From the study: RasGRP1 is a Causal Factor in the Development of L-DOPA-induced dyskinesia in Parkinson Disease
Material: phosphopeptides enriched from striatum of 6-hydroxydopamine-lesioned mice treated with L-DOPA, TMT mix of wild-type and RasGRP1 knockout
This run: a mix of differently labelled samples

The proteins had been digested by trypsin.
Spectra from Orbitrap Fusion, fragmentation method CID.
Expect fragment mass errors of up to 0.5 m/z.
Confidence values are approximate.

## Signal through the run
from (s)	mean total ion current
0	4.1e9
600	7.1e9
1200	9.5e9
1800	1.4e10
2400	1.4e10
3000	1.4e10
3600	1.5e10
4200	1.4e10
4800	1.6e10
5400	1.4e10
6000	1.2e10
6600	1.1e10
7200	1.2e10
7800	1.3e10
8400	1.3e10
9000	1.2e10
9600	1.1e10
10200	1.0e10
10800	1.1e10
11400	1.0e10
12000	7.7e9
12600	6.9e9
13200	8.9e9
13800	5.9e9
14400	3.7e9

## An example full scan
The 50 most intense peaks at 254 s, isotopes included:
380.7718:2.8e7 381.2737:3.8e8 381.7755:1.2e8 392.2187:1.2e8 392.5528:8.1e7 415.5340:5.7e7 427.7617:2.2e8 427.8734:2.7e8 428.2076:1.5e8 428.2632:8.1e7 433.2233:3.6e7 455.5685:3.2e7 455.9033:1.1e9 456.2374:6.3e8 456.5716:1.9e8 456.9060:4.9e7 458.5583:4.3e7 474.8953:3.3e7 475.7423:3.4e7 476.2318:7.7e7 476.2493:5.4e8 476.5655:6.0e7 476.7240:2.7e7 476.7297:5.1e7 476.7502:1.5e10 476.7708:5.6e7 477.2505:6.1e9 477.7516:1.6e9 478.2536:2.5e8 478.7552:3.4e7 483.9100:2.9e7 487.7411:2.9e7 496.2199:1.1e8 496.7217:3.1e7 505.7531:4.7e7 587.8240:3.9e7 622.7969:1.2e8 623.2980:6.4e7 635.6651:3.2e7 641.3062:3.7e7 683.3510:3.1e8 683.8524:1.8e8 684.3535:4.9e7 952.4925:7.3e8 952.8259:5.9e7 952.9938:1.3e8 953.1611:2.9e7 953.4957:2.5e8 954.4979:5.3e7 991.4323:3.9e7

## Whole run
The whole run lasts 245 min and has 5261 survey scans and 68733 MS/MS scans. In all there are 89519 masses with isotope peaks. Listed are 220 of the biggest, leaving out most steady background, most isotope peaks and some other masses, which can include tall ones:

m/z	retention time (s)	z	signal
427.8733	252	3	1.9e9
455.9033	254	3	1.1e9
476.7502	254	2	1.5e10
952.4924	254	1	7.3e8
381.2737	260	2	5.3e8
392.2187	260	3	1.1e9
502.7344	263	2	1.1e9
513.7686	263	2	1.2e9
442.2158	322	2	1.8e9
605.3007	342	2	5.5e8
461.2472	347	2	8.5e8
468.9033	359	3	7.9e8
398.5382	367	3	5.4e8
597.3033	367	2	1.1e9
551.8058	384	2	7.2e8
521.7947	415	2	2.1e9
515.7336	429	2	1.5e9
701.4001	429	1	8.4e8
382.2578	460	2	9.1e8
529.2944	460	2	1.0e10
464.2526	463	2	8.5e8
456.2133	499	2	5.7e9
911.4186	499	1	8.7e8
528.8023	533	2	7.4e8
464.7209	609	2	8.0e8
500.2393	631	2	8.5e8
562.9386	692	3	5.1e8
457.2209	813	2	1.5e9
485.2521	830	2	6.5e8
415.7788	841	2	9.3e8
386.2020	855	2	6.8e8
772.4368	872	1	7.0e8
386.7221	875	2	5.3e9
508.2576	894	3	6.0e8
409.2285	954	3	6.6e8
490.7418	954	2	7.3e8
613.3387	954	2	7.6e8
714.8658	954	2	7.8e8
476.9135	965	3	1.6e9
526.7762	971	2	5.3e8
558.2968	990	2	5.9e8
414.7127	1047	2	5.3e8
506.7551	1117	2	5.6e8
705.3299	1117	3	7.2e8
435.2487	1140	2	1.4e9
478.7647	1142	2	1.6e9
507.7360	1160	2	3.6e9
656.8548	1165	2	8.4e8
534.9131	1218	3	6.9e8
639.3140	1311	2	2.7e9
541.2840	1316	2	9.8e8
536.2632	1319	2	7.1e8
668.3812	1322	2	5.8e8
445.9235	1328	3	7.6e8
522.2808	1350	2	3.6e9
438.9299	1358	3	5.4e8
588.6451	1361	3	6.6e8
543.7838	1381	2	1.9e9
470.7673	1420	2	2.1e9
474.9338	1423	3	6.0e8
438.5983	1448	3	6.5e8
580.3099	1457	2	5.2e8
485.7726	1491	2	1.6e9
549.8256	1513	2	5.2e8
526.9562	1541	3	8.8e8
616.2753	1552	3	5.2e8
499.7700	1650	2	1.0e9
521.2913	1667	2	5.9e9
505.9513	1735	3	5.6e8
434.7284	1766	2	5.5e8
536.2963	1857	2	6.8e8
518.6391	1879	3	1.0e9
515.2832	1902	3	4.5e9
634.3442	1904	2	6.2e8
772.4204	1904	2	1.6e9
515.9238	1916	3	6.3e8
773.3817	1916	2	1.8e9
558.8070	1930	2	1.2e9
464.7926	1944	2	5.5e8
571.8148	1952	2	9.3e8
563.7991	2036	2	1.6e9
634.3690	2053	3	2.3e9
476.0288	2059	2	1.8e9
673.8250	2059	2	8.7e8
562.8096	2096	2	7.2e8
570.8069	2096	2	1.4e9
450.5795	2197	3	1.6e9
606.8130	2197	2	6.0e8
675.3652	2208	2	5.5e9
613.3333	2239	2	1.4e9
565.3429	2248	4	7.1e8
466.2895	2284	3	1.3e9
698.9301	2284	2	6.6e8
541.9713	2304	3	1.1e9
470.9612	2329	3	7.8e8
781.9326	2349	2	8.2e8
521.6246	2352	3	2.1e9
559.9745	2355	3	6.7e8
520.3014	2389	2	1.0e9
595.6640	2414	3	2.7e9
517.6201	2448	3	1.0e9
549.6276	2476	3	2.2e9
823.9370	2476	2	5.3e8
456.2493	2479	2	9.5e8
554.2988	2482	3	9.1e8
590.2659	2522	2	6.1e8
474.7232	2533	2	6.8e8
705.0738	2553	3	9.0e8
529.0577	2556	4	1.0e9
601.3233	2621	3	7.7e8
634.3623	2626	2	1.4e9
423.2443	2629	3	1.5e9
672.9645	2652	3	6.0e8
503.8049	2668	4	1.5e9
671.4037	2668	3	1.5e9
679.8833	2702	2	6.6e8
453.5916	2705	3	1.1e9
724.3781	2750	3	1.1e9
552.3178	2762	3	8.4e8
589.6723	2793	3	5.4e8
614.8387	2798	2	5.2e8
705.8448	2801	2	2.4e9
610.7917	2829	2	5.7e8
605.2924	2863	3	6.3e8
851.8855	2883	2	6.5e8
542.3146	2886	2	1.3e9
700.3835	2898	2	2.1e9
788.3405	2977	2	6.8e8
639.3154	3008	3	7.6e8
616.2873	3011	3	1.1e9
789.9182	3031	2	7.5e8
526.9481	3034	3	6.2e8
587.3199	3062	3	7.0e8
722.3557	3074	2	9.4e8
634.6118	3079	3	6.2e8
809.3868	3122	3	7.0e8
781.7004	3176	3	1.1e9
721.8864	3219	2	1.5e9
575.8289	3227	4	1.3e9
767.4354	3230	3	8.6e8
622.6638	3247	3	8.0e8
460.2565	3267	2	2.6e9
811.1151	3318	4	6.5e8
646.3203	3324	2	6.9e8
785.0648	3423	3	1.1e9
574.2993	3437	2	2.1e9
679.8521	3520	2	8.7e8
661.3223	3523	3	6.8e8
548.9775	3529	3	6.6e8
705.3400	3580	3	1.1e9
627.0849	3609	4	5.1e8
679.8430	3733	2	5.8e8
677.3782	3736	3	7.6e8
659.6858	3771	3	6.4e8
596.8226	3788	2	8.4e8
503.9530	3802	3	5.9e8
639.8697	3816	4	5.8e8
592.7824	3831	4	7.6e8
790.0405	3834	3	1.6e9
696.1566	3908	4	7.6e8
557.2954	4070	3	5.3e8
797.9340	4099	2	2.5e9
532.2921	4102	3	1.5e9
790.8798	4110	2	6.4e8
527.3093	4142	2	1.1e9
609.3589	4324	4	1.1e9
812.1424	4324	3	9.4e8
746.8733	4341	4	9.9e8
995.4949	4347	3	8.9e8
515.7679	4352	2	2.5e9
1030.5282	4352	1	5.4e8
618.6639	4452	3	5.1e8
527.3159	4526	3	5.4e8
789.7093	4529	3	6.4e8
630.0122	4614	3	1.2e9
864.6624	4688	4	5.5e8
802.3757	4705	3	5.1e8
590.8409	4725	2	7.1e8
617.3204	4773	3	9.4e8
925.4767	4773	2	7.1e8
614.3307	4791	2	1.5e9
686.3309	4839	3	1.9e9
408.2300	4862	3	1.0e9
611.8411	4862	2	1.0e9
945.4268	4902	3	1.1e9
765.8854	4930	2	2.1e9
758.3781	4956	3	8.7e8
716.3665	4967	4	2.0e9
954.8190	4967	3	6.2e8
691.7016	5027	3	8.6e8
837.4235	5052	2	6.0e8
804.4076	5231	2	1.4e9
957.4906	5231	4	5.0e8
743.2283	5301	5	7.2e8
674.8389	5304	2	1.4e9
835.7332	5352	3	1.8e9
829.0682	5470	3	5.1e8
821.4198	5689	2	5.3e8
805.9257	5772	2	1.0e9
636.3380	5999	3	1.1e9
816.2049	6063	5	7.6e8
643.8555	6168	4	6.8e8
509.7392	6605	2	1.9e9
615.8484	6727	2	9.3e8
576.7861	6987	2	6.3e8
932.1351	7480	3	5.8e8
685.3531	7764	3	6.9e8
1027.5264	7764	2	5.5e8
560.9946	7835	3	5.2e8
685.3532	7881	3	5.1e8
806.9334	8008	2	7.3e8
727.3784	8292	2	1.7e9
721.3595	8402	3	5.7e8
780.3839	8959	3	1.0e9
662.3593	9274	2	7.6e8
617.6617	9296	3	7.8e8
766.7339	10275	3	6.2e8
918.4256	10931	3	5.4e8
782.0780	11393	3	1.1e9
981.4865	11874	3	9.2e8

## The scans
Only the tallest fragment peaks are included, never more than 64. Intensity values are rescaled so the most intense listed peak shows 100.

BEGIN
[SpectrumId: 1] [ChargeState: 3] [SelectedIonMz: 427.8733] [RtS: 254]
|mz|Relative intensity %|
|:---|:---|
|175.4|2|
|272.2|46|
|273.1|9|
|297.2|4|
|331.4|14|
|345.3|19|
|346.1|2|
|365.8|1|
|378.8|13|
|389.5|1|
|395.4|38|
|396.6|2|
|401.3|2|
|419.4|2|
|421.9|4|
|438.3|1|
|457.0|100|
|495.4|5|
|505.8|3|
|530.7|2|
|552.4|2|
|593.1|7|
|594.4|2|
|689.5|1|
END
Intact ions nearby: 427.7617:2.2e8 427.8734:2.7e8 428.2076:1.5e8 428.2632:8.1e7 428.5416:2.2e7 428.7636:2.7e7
Peak identities: y2 (272.2) | y5 (593.1) | y5²⁺ (297.2) | b4 (552.4) | b8-H3PO4²⁺ (457.0) | b5²⁺ or y7-H3PO4²⁺ (345.3) | parent-H3PO4³⁺ (395.4)
Likeliest peptide: [TMT6plex]-AHGGHPGS[Phospho]PR, 99%

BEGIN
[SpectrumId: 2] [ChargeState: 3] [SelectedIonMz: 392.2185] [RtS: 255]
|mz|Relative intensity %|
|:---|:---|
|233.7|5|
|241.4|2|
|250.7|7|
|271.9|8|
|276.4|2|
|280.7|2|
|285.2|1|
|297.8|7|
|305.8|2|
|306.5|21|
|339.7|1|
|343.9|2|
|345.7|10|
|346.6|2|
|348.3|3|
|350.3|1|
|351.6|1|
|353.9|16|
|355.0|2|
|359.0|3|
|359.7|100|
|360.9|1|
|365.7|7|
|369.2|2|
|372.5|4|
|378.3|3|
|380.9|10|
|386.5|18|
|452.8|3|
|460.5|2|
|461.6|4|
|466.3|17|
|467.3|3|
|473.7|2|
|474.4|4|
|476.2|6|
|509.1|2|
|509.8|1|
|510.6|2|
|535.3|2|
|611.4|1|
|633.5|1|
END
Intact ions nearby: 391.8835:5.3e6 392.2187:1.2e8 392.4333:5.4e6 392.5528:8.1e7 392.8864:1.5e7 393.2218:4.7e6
Peak identities: y4 (466.3) | y4²⁺ (233.7) | b2²⁺ (271.9) | y5-H3PO4 (535.3) | b3-H3PO4²⁺ (306.5) | parent-H3PO4³⁺ (359.7) | y4 M+1 (467.3)
Likeliest peptide: [TMT6plex]-RRS[Phospho]PPPR, 95%

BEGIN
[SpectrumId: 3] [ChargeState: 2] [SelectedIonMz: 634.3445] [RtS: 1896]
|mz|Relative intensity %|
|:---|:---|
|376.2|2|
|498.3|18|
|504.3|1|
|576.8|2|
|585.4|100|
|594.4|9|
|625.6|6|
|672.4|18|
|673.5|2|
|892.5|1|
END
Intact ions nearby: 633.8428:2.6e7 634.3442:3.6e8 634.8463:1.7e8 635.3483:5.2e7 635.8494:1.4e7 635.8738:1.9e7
Peak identities: y1 (376.2) | y2 (504.3) | y4 (672.4) | b4-H3PO4 (498.3) | parent-H3PO4²⁺ (585.4) | parent-H2O²⁺ (625.6) | y4 M+1 (673.5)
Likeliest peptide: [TMT6plex]-GAAS[Phospho]PAQK[TMT6plex], 90%

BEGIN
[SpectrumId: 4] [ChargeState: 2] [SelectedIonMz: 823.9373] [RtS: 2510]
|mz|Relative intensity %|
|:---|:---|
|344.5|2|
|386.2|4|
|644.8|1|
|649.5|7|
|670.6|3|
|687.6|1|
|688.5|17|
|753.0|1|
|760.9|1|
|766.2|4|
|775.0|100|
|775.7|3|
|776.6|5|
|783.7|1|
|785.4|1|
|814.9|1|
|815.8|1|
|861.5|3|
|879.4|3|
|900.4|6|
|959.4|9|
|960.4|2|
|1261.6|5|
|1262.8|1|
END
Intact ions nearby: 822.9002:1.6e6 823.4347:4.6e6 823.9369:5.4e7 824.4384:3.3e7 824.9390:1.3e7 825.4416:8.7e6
Peak identities: y4 (688.5) | y6 (900.4) | y9 (1261.6) | b1 (386.2) | b6 (959.4) | y5-H2O (785.4) | b4-H3PO4 (649.5) | b6-H3PO4 (861.5) | parent-H3PO4²⁺ (775.0) | b6 M+1 (960.4)
Likeliest peptide: [TMT6plex]-RPPS[Phospho]PDPNTK[TMT6plex], 90%

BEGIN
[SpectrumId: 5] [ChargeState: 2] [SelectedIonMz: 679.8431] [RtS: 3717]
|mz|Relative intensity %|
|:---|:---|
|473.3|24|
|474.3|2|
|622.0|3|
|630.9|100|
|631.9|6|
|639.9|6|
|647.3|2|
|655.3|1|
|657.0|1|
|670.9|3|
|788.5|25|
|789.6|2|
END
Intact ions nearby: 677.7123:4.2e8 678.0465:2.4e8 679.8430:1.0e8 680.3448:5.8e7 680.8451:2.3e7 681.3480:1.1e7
Peak identities: y2 (473.3) | y4-H3PO4 (655.3) | b5-H3PO4 (788.5) | parent-H3PO4²⁺ (630.9) | parent-H2O²⁺ (670.9) | y2 M+1 (474.3) | b5-H3PO4 M+1 (789.6)
Likeliest peptide: [TMT6plex]-EC[Carbamidomethyl]SLS[Phospho]PK[TMT6plex], 95%

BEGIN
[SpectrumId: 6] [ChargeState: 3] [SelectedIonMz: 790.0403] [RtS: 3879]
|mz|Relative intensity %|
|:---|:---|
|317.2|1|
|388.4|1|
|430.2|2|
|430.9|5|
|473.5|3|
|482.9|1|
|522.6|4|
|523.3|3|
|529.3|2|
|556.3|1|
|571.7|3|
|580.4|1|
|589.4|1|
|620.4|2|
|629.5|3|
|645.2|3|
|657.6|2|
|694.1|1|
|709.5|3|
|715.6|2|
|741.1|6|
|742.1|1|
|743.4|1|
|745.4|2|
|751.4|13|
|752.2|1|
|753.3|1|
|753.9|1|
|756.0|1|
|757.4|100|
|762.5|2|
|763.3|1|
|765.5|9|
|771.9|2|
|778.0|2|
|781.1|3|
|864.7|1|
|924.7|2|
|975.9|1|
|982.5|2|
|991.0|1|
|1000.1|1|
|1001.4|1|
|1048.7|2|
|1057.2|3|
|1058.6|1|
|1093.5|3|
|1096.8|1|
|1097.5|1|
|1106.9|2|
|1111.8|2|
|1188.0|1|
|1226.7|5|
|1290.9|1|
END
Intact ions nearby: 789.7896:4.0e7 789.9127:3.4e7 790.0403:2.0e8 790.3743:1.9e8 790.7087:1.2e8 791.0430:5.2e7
Peak identities: y9 (1111.8) | y10 (1226.7) | b4²⁺ (430.9) | b7²⁺ (629.5) | b6-H3PO4²⁺ (523.3) | b8-H3PO4²⁺ (645.2) | b9-H3PO4²⁺ (709.5) | b15-H3PO4²⁺ (1048.7) | parent-H3PO4³⁺ (757.4)
Likeliest peptide: [TMT6plex]-SAK[TMT6plex]DS[Phospho]DDEEEVVHVDR, 98%

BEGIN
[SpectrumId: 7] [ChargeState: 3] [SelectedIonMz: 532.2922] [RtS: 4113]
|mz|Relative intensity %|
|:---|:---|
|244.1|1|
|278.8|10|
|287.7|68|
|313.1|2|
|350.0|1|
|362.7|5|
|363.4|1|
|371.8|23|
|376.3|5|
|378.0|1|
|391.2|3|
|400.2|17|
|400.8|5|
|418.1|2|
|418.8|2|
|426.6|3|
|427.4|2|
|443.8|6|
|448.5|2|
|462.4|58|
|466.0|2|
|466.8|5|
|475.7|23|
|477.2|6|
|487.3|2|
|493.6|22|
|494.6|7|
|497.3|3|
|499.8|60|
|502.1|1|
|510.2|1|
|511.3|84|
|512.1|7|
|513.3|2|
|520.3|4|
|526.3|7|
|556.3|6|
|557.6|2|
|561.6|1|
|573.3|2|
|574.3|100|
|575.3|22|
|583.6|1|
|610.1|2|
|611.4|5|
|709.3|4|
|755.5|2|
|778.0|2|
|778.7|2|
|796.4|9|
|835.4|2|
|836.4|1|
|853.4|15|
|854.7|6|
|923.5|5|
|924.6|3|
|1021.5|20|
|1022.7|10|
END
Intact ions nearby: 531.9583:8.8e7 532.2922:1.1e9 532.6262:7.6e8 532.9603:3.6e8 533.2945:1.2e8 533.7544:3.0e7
Peak identities: y1 (376.3) | y2 (477.2) | y3 (574.3) | y3²⁺ (287.7) | y5²⁺ (371.8) | y6²⁺ (400.2) | y7²⁺ (443.8) | b4 (709.3) | b5 (796.4) | b6 (853.4) | b7²⁺ (475.7) | b8 (1021.5) | b8²⁺ (511.3) | y3-H2O (556.3) | y5-H2O²⁺ (362.7) | y6-H2O²⁺ (391.2) | b4-H3PO4 (611.4) | b6-H2O (835.4) | b7-H3PO4²⁺ (426.6) | b7-H2O²⁺ (466.8) | b8-H3PO4 (923.5) | b8-H3PO4²⁺ (462.4) | parent-H3PO4³⁺ (499.8) | y3 M+1 (575.3) | b6-H2O M+1 (836.4) | b8-H3PO4 M+1 (924.6)
Likeliest peptide: [TMT6plex]-QAS[Phospho]ISGPAPTK[TMT6plex], 98%

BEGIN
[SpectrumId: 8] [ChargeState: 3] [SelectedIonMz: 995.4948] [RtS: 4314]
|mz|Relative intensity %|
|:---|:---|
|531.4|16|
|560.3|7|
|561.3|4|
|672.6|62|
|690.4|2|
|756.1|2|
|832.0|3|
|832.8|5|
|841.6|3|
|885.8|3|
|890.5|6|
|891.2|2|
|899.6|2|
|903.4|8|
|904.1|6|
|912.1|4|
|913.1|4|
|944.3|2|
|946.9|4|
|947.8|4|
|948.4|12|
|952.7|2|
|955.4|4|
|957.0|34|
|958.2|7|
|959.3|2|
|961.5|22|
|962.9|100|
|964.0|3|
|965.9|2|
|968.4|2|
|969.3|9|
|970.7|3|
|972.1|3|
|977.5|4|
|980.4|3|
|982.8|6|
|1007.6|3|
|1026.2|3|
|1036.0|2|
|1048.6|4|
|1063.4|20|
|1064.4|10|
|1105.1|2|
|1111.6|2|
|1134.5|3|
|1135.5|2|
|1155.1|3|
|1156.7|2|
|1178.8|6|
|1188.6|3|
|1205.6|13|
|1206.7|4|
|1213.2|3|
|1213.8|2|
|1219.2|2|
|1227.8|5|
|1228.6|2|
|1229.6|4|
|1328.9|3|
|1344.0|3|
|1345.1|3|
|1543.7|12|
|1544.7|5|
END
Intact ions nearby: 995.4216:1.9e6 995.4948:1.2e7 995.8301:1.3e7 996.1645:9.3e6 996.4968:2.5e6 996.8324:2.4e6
Peak identities: y3 (560.3) | y8²⁺ (672.6) | y12²⁺ (890.5) | y14²⁺ (961.5) | y20²⁺ (1227.8) | b3 (531.4) | b8 (948.4) | b9 (1063.4) | b10 (1134.5) | b11 (1205.6) | b17²⁺ (1048.6) | y12-H3PO4²⁺ (841.6) | b15-H3PO4 (1543.7) | parent-H3PO4³⁺ (962.9) | b9 M+1 (1064.4) | b10 M+1 (1135.5) | b11 M+1 (1206.7) | b15-H3PO4 M+1 (1544.7)
Likeliest peptide: [TMT6plex]-EGDGSATTDAAPATS[Phospho]PK[TMT6plex]AEEPSK[TMT6plex], 95%

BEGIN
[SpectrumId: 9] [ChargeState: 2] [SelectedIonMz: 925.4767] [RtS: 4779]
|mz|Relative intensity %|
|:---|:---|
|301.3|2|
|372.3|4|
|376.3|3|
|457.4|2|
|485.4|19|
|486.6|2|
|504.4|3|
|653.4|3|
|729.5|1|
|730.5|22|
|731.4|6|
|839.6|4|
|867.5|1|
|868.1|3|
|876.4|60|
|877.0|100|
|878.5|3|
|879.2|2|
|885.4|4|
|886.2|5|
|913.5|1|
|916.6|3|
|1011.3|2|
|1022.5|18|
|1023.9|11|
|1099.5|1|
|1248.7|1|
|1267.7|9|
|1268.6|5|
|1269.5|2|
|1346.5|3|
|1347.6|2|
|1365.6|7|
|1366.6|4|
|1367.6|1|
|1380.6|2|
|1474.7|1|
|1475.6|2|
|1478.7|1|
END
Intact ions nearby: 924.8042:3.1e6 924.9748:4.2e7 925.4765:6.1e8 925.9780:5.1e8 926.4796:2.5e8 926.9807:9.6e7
Peak identities: y1 (376.3) | y3 (504.4) | y5 (730.5) | y12 (1365.6) | y13 (1478.7) | b1 (301.3) | b2 (372.3) | b3 (485.4) | b5 (653.4) | b7 (839.6) | b14 (1474.7) | y8-H3PO4 (913.5) | y10-H3PO4 (1099.5) | y12-H3PO4 (1267.7) | y13-H3PO4 (1380.6) | b8-H2O (878.5) | b10-H3PO4 (1022.5) | b12-H3PO4 (1248.7) | parent-H3PO4²⁺ (876.4) | parent-H2O²⁺ (916.6) | y5 M+1 (731.4) | y12 M+1 (1366.6)
Likeliest peptide: [TMT6plex]-AALPAGEGGS[Phospho]PEGAK[TMT6plex], 99%

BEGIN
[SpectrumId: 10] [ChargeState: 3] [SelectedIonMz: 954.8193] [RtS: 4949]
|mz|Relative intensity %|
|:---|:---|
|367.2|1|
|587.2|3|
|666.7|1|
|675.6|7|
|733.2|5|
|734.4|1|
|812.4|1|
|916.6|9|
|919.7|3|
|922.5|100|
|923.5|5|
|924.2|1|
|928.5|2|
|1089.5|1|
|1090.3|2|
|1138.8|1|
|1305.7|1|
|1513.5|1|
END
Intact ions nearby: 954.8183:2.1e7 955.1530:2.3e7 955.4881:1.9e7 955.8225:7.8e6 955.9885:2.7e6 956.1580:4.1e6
Peak identities: y6²⁺ (675.6) | y10²⁺ (919.7) | b3 (587.2) | b11 (1513.5) | b6-H3PO4 (812.4) | parent-H3PO4³⁺ (922.5)
Likeliest peptide: [TMT6plex]-IEDVGS[Phospho]DEEDDSGK[TMT6plex]DK[TMT6plex]K[TMT6plex], 85%

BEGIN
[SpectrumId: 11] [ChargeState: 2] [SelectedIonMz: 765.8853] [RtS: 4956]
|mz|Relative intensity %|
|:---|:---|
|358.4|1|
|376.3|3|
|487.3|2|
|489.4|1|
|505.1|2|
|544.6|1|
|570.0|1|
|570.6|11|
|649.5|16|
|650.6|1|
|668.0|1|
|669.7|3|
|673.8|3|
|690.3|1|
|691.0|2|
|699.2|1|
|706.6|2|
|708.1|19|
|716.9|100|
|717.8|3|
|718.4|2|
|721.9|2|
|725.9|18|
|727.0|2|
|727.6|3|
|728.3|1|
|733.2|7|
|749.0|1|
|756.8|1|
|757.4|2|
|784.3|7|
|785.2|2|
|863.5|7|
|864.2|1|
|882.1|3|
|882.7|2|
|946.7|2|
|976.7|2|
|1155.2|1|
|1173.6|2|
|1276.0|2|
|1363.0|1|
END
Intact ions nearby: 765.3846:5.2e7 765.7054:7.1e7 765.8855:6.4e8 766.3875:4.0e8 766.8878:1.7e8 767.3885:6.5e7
Peak identities: y1 (376.3) | y2 (489.4) | y3 (649.5) | y5 (863.5) | y7 (1173.6) | b5 (882.7) | y6-H3PO4 (946.7) | b3-H3PO4 (570.6) | b4-H3PO4 (669.7) | b5-H3PO4 (784.3) | parent-H3PO4²⁺ (716.9) | y3 M+1 (650.6) | b5-H3PO4 M+1 (785.2)
Likeliest peptide: [TMT6plex]-QET[Phospho]VDC[Carbamidomethyl]LK[TMT6plex], 99%

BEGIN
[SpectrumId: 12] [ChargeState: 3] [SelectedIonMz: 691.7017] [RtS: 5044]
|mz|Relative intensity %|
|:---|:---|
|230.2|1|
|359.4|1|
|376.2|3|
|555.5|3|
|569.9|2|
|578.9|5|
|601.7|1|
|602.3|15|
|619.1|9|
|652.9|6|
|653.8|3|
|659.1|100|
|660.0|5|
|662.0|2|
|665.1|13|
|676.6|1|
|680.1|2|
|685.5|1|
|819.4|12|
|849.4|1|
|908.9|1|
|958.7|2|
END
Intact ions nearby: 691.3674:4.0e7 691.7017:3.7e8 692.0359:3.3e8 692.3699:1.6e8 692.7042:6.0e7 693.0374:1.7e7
Peak identities: y1 (376.2) | y3 (602.3) | b5 (819.4) | b7²⁺ (652.9) | y6-H3PO4²⁺ (578.9) | y6-H2O²⁺ (619.1) | parent-H3PO4³⁺ (659.1)
Likeliest peptide: [TMT6plex]-EMTLDQK[TMT6plex]S[Phospho]PEK[TMT6plex], 99%

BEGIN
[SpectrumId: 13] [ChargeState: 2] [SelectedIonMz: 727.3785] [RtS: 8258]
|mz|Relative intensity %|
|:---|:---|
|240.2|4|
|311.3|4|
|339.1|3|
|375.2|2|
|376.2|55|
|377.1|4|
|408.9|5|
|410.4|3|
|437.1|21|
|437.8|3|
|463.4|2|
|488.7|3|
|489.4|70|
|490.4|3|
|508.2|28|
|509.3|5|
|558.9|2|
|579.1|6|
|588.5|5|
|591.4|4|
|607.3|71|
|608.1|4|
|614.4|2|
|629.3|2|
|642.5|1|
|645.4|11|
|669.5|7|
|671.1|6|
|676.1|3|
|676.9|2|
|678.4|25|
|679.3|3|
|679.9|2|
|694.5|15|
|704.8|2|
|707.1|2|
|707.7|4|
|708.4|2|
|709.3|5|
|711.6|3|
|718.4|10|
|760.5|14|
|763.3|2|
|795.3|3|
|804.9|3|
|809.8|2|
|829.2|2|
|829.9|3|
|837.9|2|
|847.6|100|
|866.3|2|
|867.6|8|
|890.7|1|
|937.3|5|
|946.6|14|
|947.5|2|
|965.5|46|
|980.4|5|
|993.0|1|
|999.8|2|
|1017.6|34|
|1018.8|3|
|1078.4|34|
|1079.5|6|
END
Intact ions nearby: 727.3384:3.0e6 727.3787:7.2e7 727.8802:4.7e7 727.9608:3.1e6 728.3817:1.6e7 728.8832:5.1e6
Peak identities: y1 (376.2) | y2 (489.4) | y3 (588.5) | y4 (645.4) | y5 (760.5) | y6 (847.6) | y7 (946.6) | y8 (1017.6) | b4 (437.1) | b5 (508.2) | b6 (607.3) | b7 (694.5) | b10 (965.5) | b11 (1078.4) | b3-H3PO4 (240.2) | b4-H3PO4 (339.1) | b10-H3PO4 (867.6) | b11-H3PO4 (980.4) | parent-H3PO4²⁺ (678.4) | parent-H2O²⁺ (718.4) | y1 M+1 (377.1) | y2 M+1 (490.4) | b6 M+1 (608.1) | y8 M+1 (1018.8) | b11 M+1 (1079.5)
Likeliest peptide: [Acetyl]-AS[Phospho]GVAVSDGVIK[TMT6plex], 99%

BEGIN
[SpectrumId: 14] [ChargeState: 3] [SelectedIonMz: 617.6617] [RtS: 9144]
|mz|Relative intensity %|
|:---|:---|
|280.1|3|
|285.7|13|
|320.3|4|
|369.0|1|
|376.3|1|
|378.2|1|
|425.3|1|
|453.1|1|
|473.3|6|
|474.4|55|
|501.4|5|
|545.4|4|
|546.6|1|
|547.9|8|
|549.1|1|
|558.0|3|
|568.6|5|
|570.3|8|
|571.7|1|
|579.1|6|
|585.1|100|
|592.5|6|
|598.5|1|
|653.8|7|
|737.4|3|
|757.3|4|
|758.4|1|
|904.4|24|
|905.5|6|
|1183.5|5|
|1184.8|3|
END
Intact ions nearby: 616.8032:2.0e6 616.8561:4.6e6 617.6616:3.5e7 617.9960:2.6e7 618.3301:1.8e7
Peak identities: y2 (473.3) | y3 (570.3) | y3²⁺ (285.7) | y4 (737.4) | y6²⁺ (474.4) | y7²⁺ (547.9) | y9²⁺ (653.8) | b3 (545.4) | b5 (757.3) | b6 (904.4) | b7²⁺ (501.4) | b8²⁺ (558.0) | y4-H3PO4²⁺ (320.3) | b9-H3PO4 (1183.5) | b9-H3PO4²⁺ (592.5) | parent-H3PO4³⁺ (585.1) | b5 M+1 (758.4) | b6 M+1 (905.5)
Likeliest peptide: [TMT6plex]-ESVPDFPLS[Phospho]PPK[TMT6plex], 99%

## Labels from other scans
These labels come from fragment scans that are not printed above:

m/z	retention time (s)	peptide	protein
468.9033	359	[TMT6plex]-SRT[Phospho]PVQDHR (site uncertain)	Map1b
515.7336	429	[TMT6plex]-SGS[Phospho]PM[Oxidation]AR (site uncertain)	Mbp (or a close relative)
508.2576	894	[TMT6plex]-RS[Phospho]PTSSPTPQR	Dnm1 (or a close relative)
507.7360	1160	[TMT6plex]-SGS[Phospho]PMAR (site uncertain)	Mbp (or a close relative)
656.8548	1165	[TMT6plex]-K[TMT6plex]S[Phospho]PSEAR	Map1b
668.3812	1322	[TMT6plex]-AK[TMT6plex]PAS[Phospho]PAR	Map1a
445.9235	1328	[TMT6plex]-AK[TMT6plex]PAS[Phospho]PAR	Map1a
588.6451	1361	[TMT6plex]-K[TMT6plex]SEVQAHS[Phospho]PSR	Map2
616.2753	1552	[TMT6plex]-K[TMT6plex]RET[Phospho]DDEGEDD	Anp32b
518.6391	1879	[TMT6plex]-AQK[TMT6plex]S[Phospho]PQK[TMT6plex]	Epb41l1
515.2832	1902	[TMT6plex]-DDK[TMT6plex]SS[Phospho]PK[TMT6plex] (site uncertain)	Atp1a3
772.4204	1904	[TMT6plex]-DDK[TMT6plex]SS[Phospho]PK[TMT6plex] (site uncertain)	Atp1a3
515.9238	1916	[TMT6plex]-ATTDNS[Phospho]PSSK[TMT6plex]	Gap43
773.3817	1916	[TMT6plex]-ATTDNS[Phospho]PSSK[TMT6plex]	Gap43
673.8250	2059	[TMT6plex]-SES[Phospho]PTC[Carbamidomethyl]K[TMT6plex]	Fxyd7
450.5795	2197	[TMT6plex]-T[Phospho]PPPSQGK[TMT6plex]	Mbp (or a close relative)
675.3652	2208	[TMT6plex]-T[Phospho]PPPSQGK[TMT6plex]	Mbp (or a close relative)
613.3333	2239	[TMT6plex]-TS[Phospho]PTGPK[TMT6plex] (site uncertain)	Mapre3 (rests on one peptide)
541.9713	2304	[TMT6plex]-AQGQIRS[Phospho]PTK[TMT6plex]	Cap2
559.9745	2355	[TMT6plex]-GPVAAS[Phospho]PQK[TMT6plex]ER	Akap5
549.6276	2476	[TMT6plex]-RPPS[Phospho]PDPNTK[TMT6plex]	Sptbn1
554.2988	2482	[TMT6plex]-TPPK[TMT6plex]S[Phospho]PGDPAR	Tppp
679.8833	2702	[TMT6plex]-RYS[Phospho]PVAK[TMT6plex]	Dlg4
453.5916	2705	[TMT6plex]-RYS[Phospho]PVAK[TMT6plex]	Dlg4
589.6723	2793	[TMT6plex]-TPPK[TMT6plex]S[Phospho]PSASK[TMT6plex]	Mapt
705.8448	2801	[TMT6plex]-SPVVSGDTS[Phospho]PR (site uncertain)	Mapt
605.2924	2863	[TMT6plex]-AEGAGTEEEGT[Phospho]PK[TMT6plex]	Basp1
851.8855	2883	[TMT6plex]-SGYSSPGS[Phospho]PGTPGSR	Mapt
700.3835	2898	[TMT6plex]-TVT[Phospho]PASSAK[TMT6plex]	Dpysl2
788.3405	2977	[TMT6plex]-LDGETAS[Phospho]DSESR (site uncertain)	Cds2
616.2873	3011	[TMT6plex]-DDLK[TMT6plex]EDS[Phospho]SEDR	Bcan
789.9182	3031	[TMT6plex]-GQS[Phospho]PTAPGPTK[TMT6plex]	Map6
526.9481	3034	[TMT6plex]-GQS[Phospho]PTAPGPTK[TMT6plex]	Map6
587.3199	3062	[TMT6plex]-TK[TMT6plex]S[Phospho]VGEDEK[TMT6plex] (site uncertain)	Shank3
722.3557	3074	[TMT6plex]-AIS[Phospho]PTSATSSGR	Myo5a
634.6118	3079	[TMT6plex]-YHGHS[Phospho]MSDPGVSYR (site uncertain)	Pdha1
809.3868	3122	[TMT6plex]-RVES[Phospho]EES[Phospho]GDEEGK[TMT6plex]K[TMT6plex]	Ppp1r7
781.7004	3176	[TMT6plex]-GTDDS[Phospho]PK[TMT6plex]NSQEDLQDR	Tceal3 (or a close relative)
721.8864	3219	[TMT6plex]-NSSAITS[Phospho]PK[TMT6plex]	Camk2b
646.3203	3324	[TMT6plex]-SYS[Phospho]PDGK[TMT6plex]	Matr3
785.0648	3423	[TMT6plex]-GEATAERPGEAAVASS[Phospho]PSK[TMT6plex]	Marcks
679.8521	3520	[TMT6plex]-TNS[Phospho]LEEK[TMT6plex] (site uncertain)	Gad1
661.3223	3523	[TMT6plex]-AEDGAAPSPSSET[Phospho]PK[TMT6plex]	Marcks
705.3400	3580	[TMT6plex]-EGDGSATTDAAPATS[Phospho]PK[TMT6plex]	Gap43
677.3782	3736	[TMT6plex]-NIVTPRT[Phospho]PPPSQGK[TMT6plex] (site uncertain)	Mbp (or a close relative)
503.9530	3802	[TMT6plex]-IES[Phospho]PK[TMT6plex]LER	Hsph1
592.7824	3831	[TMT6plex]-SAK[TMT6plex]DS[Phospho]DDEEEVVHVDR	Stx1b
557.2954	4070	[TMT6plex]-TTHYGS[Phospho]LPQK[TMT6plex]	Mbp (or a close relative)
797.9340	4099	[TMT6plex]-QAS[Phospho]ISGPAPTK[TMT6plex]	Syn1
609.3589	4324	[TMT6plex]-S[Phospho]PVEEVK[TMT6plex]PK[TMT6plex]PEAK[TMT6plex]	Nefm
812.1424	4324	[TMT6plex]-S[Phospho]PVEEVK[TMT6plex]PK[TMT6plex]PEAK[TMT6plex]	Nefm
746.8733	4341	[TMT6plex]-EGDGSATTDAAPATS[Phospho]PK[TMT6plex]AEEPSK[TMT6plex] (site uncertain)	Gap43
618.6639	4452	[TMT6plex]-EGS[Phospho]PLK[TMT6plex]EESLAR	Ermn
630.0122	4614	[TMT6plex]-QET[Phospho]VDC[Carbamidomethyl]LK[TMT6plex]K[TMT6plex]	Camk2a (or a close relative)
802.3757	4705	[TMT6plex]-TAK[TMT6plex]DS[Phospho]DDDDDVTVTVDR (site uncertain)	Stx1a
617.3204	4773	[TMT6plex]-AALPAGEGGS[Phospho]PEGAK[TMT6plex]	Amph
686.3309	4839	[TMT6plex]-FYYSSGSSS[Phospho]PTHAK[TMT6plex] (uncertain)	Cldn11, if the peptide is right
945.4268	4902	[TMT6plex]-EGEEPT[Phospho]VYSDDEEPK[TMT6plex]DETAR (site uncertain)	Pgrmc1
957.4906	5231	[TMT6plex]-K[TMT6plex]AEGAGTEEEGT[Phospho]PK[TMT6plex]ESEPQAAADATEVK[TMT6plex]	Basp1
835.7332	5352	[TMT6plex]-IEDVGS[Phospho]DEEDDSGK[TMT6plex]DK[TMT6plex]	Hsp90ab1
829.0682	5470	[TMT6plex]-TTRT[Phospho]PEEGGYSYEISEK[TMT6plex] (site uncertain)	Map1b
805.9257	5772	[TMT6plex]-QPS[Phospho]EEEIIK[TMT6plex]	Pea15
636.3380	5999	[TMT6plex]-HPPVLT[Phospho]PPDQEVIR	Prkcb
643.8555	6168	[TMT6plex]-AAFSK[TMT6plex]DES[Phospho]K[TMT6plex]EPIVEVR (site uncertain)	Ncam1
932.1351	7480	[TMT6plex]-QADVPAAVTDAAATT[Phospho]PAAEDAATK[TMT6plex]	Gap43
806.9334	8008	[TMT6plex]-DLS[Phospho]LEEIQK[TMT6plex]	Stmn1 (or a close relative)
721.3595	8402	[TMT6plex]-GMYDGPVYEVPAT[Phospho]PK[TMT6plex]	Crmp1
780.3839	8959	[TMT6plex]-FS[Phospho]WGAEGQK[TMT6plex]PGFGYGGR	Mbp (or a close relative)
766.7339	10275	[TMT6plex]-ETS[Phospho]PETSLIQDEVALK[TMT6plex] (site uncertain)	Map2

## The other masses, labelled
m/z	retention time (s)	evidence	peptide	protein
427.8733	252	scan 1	[TMT6plex]-AHGGHPGS[Phospho]PR	Prrt2
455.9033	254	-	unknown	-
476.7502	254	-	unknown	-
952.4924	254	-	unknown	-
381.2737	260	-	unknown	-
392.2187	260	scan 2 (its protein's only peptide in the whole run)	[TMT6plex]-RRS[Phospho]PPPR	Srsf3 (rests on one peptide)
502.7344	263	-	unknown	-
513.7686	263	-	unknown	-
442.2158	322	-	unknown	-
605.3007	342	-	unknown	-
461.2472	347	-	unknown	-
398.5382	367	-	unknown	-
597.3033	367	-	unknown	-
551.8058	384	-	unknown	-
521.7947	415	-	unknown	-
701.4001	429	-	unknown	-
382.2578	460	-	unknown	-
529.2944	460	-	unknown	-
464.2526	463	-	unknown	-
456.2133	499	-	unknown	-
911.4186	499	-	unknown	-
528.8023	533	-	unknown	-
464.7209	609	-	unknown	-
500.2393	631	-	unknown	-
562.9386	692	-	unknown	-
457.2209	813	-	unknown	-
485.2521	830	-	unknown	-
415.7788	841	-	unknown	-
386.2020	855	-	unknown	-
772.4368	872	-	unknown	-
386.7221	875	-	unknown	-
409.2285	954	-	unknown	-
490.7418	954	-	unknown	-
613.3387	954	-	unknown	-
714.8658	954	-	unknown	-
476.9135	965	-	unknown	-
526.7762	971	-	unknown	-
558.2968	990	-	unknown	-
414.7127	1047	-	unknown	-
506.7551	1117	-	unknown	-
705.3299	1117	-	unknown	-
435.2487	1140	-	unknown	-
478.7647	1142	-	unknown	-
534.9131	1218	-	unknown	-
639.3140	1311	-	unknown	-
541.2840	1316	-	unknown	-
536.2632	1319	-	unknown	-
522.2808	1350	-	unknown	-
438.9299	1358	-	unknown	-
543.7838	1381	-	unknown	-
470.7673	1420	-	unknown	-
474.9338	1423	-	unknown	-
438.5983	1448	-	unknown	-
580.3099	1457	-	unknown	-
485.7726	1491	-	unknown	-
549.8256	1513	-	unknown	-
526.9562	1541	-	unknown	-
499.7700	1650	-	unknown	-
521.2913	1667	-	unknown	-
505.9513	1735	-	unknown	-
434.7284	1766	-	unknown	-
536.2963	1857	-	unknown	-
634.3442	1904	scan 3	[TMT6plex]-GAAS[Phospho]PAQK[TMT6plex]	Mapt
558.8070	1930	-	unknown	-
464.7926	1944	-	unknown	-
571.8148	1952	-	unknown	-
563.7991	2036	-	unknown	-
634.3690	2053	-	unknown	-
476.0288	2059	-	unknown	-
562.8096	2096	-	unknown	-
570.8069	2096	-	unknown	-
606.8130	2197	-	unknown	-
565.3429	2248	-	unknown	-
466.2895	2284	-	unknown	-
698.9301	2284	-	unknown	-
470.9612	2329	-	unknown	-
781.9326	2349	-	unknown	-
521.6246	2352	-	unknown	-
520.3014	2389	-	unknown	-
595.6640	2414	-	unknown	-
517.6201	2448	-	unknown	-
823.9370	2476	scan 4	[TMT6plex]-RPPS[Phospho]PDPNTK[TMT6plex]	Sptbn1
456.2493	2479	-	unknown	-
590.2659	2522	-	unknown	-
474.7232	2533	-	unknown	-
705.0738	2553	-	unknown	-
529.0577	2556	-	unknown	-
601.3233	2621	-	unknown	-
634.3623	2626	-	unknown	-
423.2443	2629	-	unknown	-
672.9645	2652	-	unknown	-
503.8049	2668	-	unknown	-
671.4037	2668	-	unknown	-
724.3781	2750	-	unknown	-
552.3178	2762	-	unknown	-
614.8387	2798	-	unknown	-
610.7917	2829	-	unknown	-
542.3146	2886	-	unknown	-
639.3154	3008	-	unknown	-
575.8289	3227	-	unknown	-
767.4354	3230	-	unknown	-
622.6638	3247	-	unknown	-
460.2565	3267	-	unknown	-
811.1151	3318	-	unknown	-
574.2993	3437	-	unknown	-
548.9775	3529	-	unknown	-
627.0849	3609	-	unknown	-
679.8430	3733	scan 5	[TMT6plex]-EC[Carbamidomethyl]SLS[Phospho]PK[TMT6plex]	Dmtn
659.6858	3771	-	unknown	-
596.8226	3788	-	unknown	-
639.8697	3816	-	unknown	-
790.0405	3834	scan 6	[TMT6plex]-SAK[TMT6plex]DS[Phospho]DDEEEVVHVDR	Stx1b
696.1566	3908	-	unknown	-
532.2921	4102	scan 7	[TMT6plex]-QAS[Phospho]ISGPAPTK[TMT6plex]	Syn1
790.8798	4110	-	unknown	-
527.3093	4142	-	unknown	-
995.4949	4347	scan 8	[TMT6plex]-EGDGSATTDAAPATS[Phospho]PK[TMT6plex]AEEPSK[TMT6plex]	Gap43
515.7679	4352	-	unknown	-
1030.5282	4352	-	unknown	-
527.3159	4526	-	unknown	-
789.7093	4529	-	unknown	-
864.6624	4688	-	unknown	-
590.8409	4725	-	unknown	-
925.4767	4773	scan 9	[TMT6plex]-AALPAGEGGS[Phospho]PEGAK[TMT6plex]	Amph
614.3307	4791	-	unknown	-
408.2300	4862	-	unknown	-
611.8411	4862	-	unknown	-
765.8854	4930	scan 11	[TMT6plex]-QET[Phospho]VDC[Carbamidomethyl]LK[TMT6plex]	Camk2a (or a close relative)
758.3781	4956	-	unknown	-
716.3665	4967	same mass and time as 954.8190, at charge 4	[TMT6plex]-IEDVGS[Phospho]DEEDDSGK[TMT6plex]DK[TMT6plex]K[TMT6plex]	Hsp90ab1
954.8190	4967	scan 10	[TMT6plex]-IEDVGS[Phospho]DEEDDSGK[TMT6plex]DK[TMT6plex]K[TMT6plex]	Hsp90ab1
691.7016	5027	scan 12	[TMT6plex]-EMTLDQK[TMT6plex]S[Phospho]PEK[TMT6plex]	Map1a
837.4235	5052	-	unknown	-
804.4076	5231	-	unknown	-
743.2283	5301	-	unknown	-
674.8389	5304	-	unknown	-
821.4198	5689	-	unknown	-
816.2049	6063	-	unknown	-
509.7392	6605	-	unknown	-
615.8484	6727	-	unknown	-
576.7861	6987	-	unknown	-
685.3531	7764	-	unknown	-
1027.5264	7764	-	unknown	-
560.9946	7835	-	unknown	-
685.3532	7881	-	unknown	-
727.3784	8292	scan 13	[Acetyl]-AS[Phospho]GVAVSDGVIK[TMT6plex]	Cfl1
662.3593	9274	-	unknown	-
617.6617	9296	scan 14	[TMT6plex]-ESVPDFPLS[Phospho]PPK[TMT6plex]	Stmn1
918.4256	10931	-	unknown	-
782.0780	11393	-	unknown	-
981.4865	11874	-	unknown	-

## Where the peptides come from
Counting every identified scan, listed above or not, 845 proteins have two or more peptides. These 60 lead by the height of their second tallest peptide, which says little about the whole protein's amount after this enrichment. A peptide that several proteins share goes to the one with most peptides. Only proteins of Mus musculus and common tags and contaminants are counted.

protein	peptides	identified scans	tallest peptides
Isoform 4 of Myelin basic protein (Mbp, P04370-4)	19	244	5.5e9 3.6e9 1.0e9
Synapsin-1 (Syn1, O88935)	22	228	2.7e9 2.5e9 5.8e8
Dihydropyrimidinase-related protein 2 (Dpysl2, O08553)	20	139	2.1e9 1.8e9 3.5e8
Calcium/calmodulin-dependent protein kinase type II subunit alpha (Camk2a, P11798)	12	92	2.1e9 1.2e9 3.3e8
Neuromodulin (Gap43, P06837)	14	115	1.8e9 1.1e9 9.9e8
Calcium/calmodulin-dependent protein kinase type II subunit beta (Camk2b, P28652)	8	76	1.5e9 1.1e9 3.6e8
Microtubule-associated protein 1B (Map1b, P14873)	61	458	8.4e8 7.9e8 5.1e8
Protein kinase C gamma type (Prkcg, P63318)	7	90	9.2e8 7.8e8 3.6e7
Microtubule-associated protein 1A (Map1a, Q9QYR6)	49	384	8.6e8 7.6e8 4.2e8
Myristoylated alanine-rich C-kinase substrate (Marcks, P26645)	9	82	1.1e9 7.6e8 6.8e8
Stathmin (Stmn1, P54227)	11	227	7.8e8 7.3e8 2.6e8
Microtubule-associated protein tau (Mapt, P10637)	18	204	2.4e9 6.5e8 6.2e8
Microtubule-associated protein 2 (Map2, P20357)	39	300	6.6e8 6.2e8 4.6e8
Heat shock protein HSP 90-beta (Hsp90ab1, P11499)	6	44	1.8e9 6.2e8 2.1e8
Brain acid soluble protein 1 (Basp1, Q91XV3)	17	130	6.3e8 5.0e8 2.8e8
Isoform Beta-II of Protein kinase C beta type (Prkcb, P68404-2)	2	96	1.1e9 5.0e8
Spectrin beta chain, non-erythrocytic 1 (Sptbn1, Q62261)	10	70	2.2e9 5.0e8 8.0e7
Isoform 6 of Dynamin-1 (Dnm1, P39053-6)	6	38	6.0e8 4.9e8 1.5e8
Transcription elongation factor A protein-like 3 (Tceal3, Q8R0A5) (or a close relative)	6	18	1.1e9 4.9e8 3.6e8
Adenylyl cyclase-associated protein 2 (Cap2, Q9CYT6)	3	28	1.1e9 4.8e8 0
Neurofilament medium polypeptide (Nefm, P08553)	27	88	1.1e9 4.7e8 3.7e8
A-kinase anchor protein 5 (Akap5, D3YVF0)	9	74	6.7e8 4.5e8 3.6e8
Erythrocyte membrane protein band 4.1 like 1 (Epb41l1, E9PV14)	25	104	1.0e9 4.3e8 3.0e8
Syntaxin-1A (Stx1a, O35526)	4	64	5.1e8 4.2e8 2.3e8
Dihydropyrimidinase-related protein 1 (Crmp1, P97427)	6	58	5.7e8 4.1e8 1.7e8
Alpha-adducin (Add1, Q9QYC0)	17	130	4.7e8 4.0e8 3.2e8
Neural cell adhesion molecule 1 (Ncam1, P13595)	11	72	6.8e8 4.0e8 3.4e8
Dihydropyrimidinase-related protein 2 (Dpysl2, A0AAQ4VMY7)	5	29	4.5e8 3.8e8 2.2e8
Tubulin polymerization-promoting protein (Tppp, Q7TQD2)	11	86	9.1e8 3.7e8 3.4e8
Hepatic and glial cell adhesion molecule (Hepacam, Q640R3)	10	53	7.3e8 3.7e8 1.1e8
Protein phosphatase 1 regulatory subunit 1B (Ppp1r1b, Q60829)	10	146	4.8e8 3.4e8 2.3e8
Proline-rich transmembrane protein 2 (Prrt2, E9PUL5)	5	42	1.9e9 3.4e8 1.0e8
Ankyrin-2 (Ank2, Q8C8R3)	54	299	4.0e8 3.3e8 1.9e8
SH3 and multiple ankyrin repeat domains protein 3 (Shank3, Q4ACU6)	17	74	7.0e8 3.3e8 1.2e8
Synaptic vesicle glycoprotein 2A (Sv2a, Q9JIS5)	3	19	1.6e9 3.2e8 0
Thymosin beta-4 (Tmsb4x, P20065)	5	15	3.7e8 3.2e8 3.0e8
14-3-3 protein zeta/delta (Ywhaz, P63101)	20	124	3.0e8 2.9e8 6.3e7
Neurofilament heavy polypeptide (Nefh, P19246)	33	108	3.5e8 2.9e8 2.7e8
Dematin (Dmtn, Q9WV69)	13	106	5.8e8 2.8e8 2.1e8
Astrocytic phosphoprotein PEA-15 (Pea15, Q62048)	2	29	1.0e9 2.7e8
FXYD domain-containing ion transport regulator 7 (Fxyd7, P59648)	3	11	8.7e8 2.7e8 0
SH3-containing GRB2-like protein 3-interacting protein 1 (Sgip1, Q8VD37)	23	159	2.7e8 2.4e8 2.3e8
Actin, cytoplasmic 1 (Actb, P60710)	15	71	2.7e8 2.4e8 1.7e8
DmX-like protein 2 (Dmxl2, Q8BPN8)	15	76	4.4e8 2.2e8 1.1e8
1-phosphatidylinositol 4,5-bisphosphate phosphodiesterase beta-1 (Plcb1, Q9Z1B3)	6	24	4.2e8 2.2e8 4.6e7
Protein bassoon (Bsn, O88737)	39	184	3.6e8 2.1e8 2.1e8
Disks large homolog 2 (Dlg2, Q91XM9)	10	61	2.7e8 2.1e8 1.4e8
Calnexin (Canx, P35564)	3	30	1.2e9 2.1e8 7.6e7
Ephexin-1 (Ngef, Q8CHT1)	3	12	6.3e8 2.1e8 1.9e8
Dihydropyrimidinase-related protein 3 (Dpysl3, Q62188)	5	48	3.1e8 2.0e8 1.9e8
Rabphilin-3A (Rph3a, P47708)	4	19	3.2e8 2.0e8 3.5e7
Tyrosine 3-monooxygenase (Th, P24529)	6	16	2.3e8 2.0e8 3.5e7
Disks large-associated protein 3 (Dlgap3, Q6PFD5)	14	56	2.8e8 1.9e8 1.5e8
Synapsin-2 (Syn2, Q64332)	5	56	3.4e8 1.9e8 2.5e7
Metabotropic glycine receptor (Gpr158, Q8C419)	7	25	2.4e8 1.9e8 1.4e8
Septin-5 (Septin5, Q9Z2Q6)	6	119	2.1e8 1.8e8 1.7e8
Heat shock protein HSP 90-alpha (Hsp90aa1, P07901)	11	29	2.6e8 1.8e8 1.4e8
Tubulin alpha-1A chain (Tuba1a, P68369) (or a close relative)	18	119	2.1e8 1.7e8 1.2e8
Drebrin (Dbn1, Q9QXS6)	5	55	4.4e8 1.7e8 7.1e7
Glyceraldehyde-3-phosphate dehydrogenase (Gapdh, P16858)	12	51	2.1e8 1.7e8 8.8e7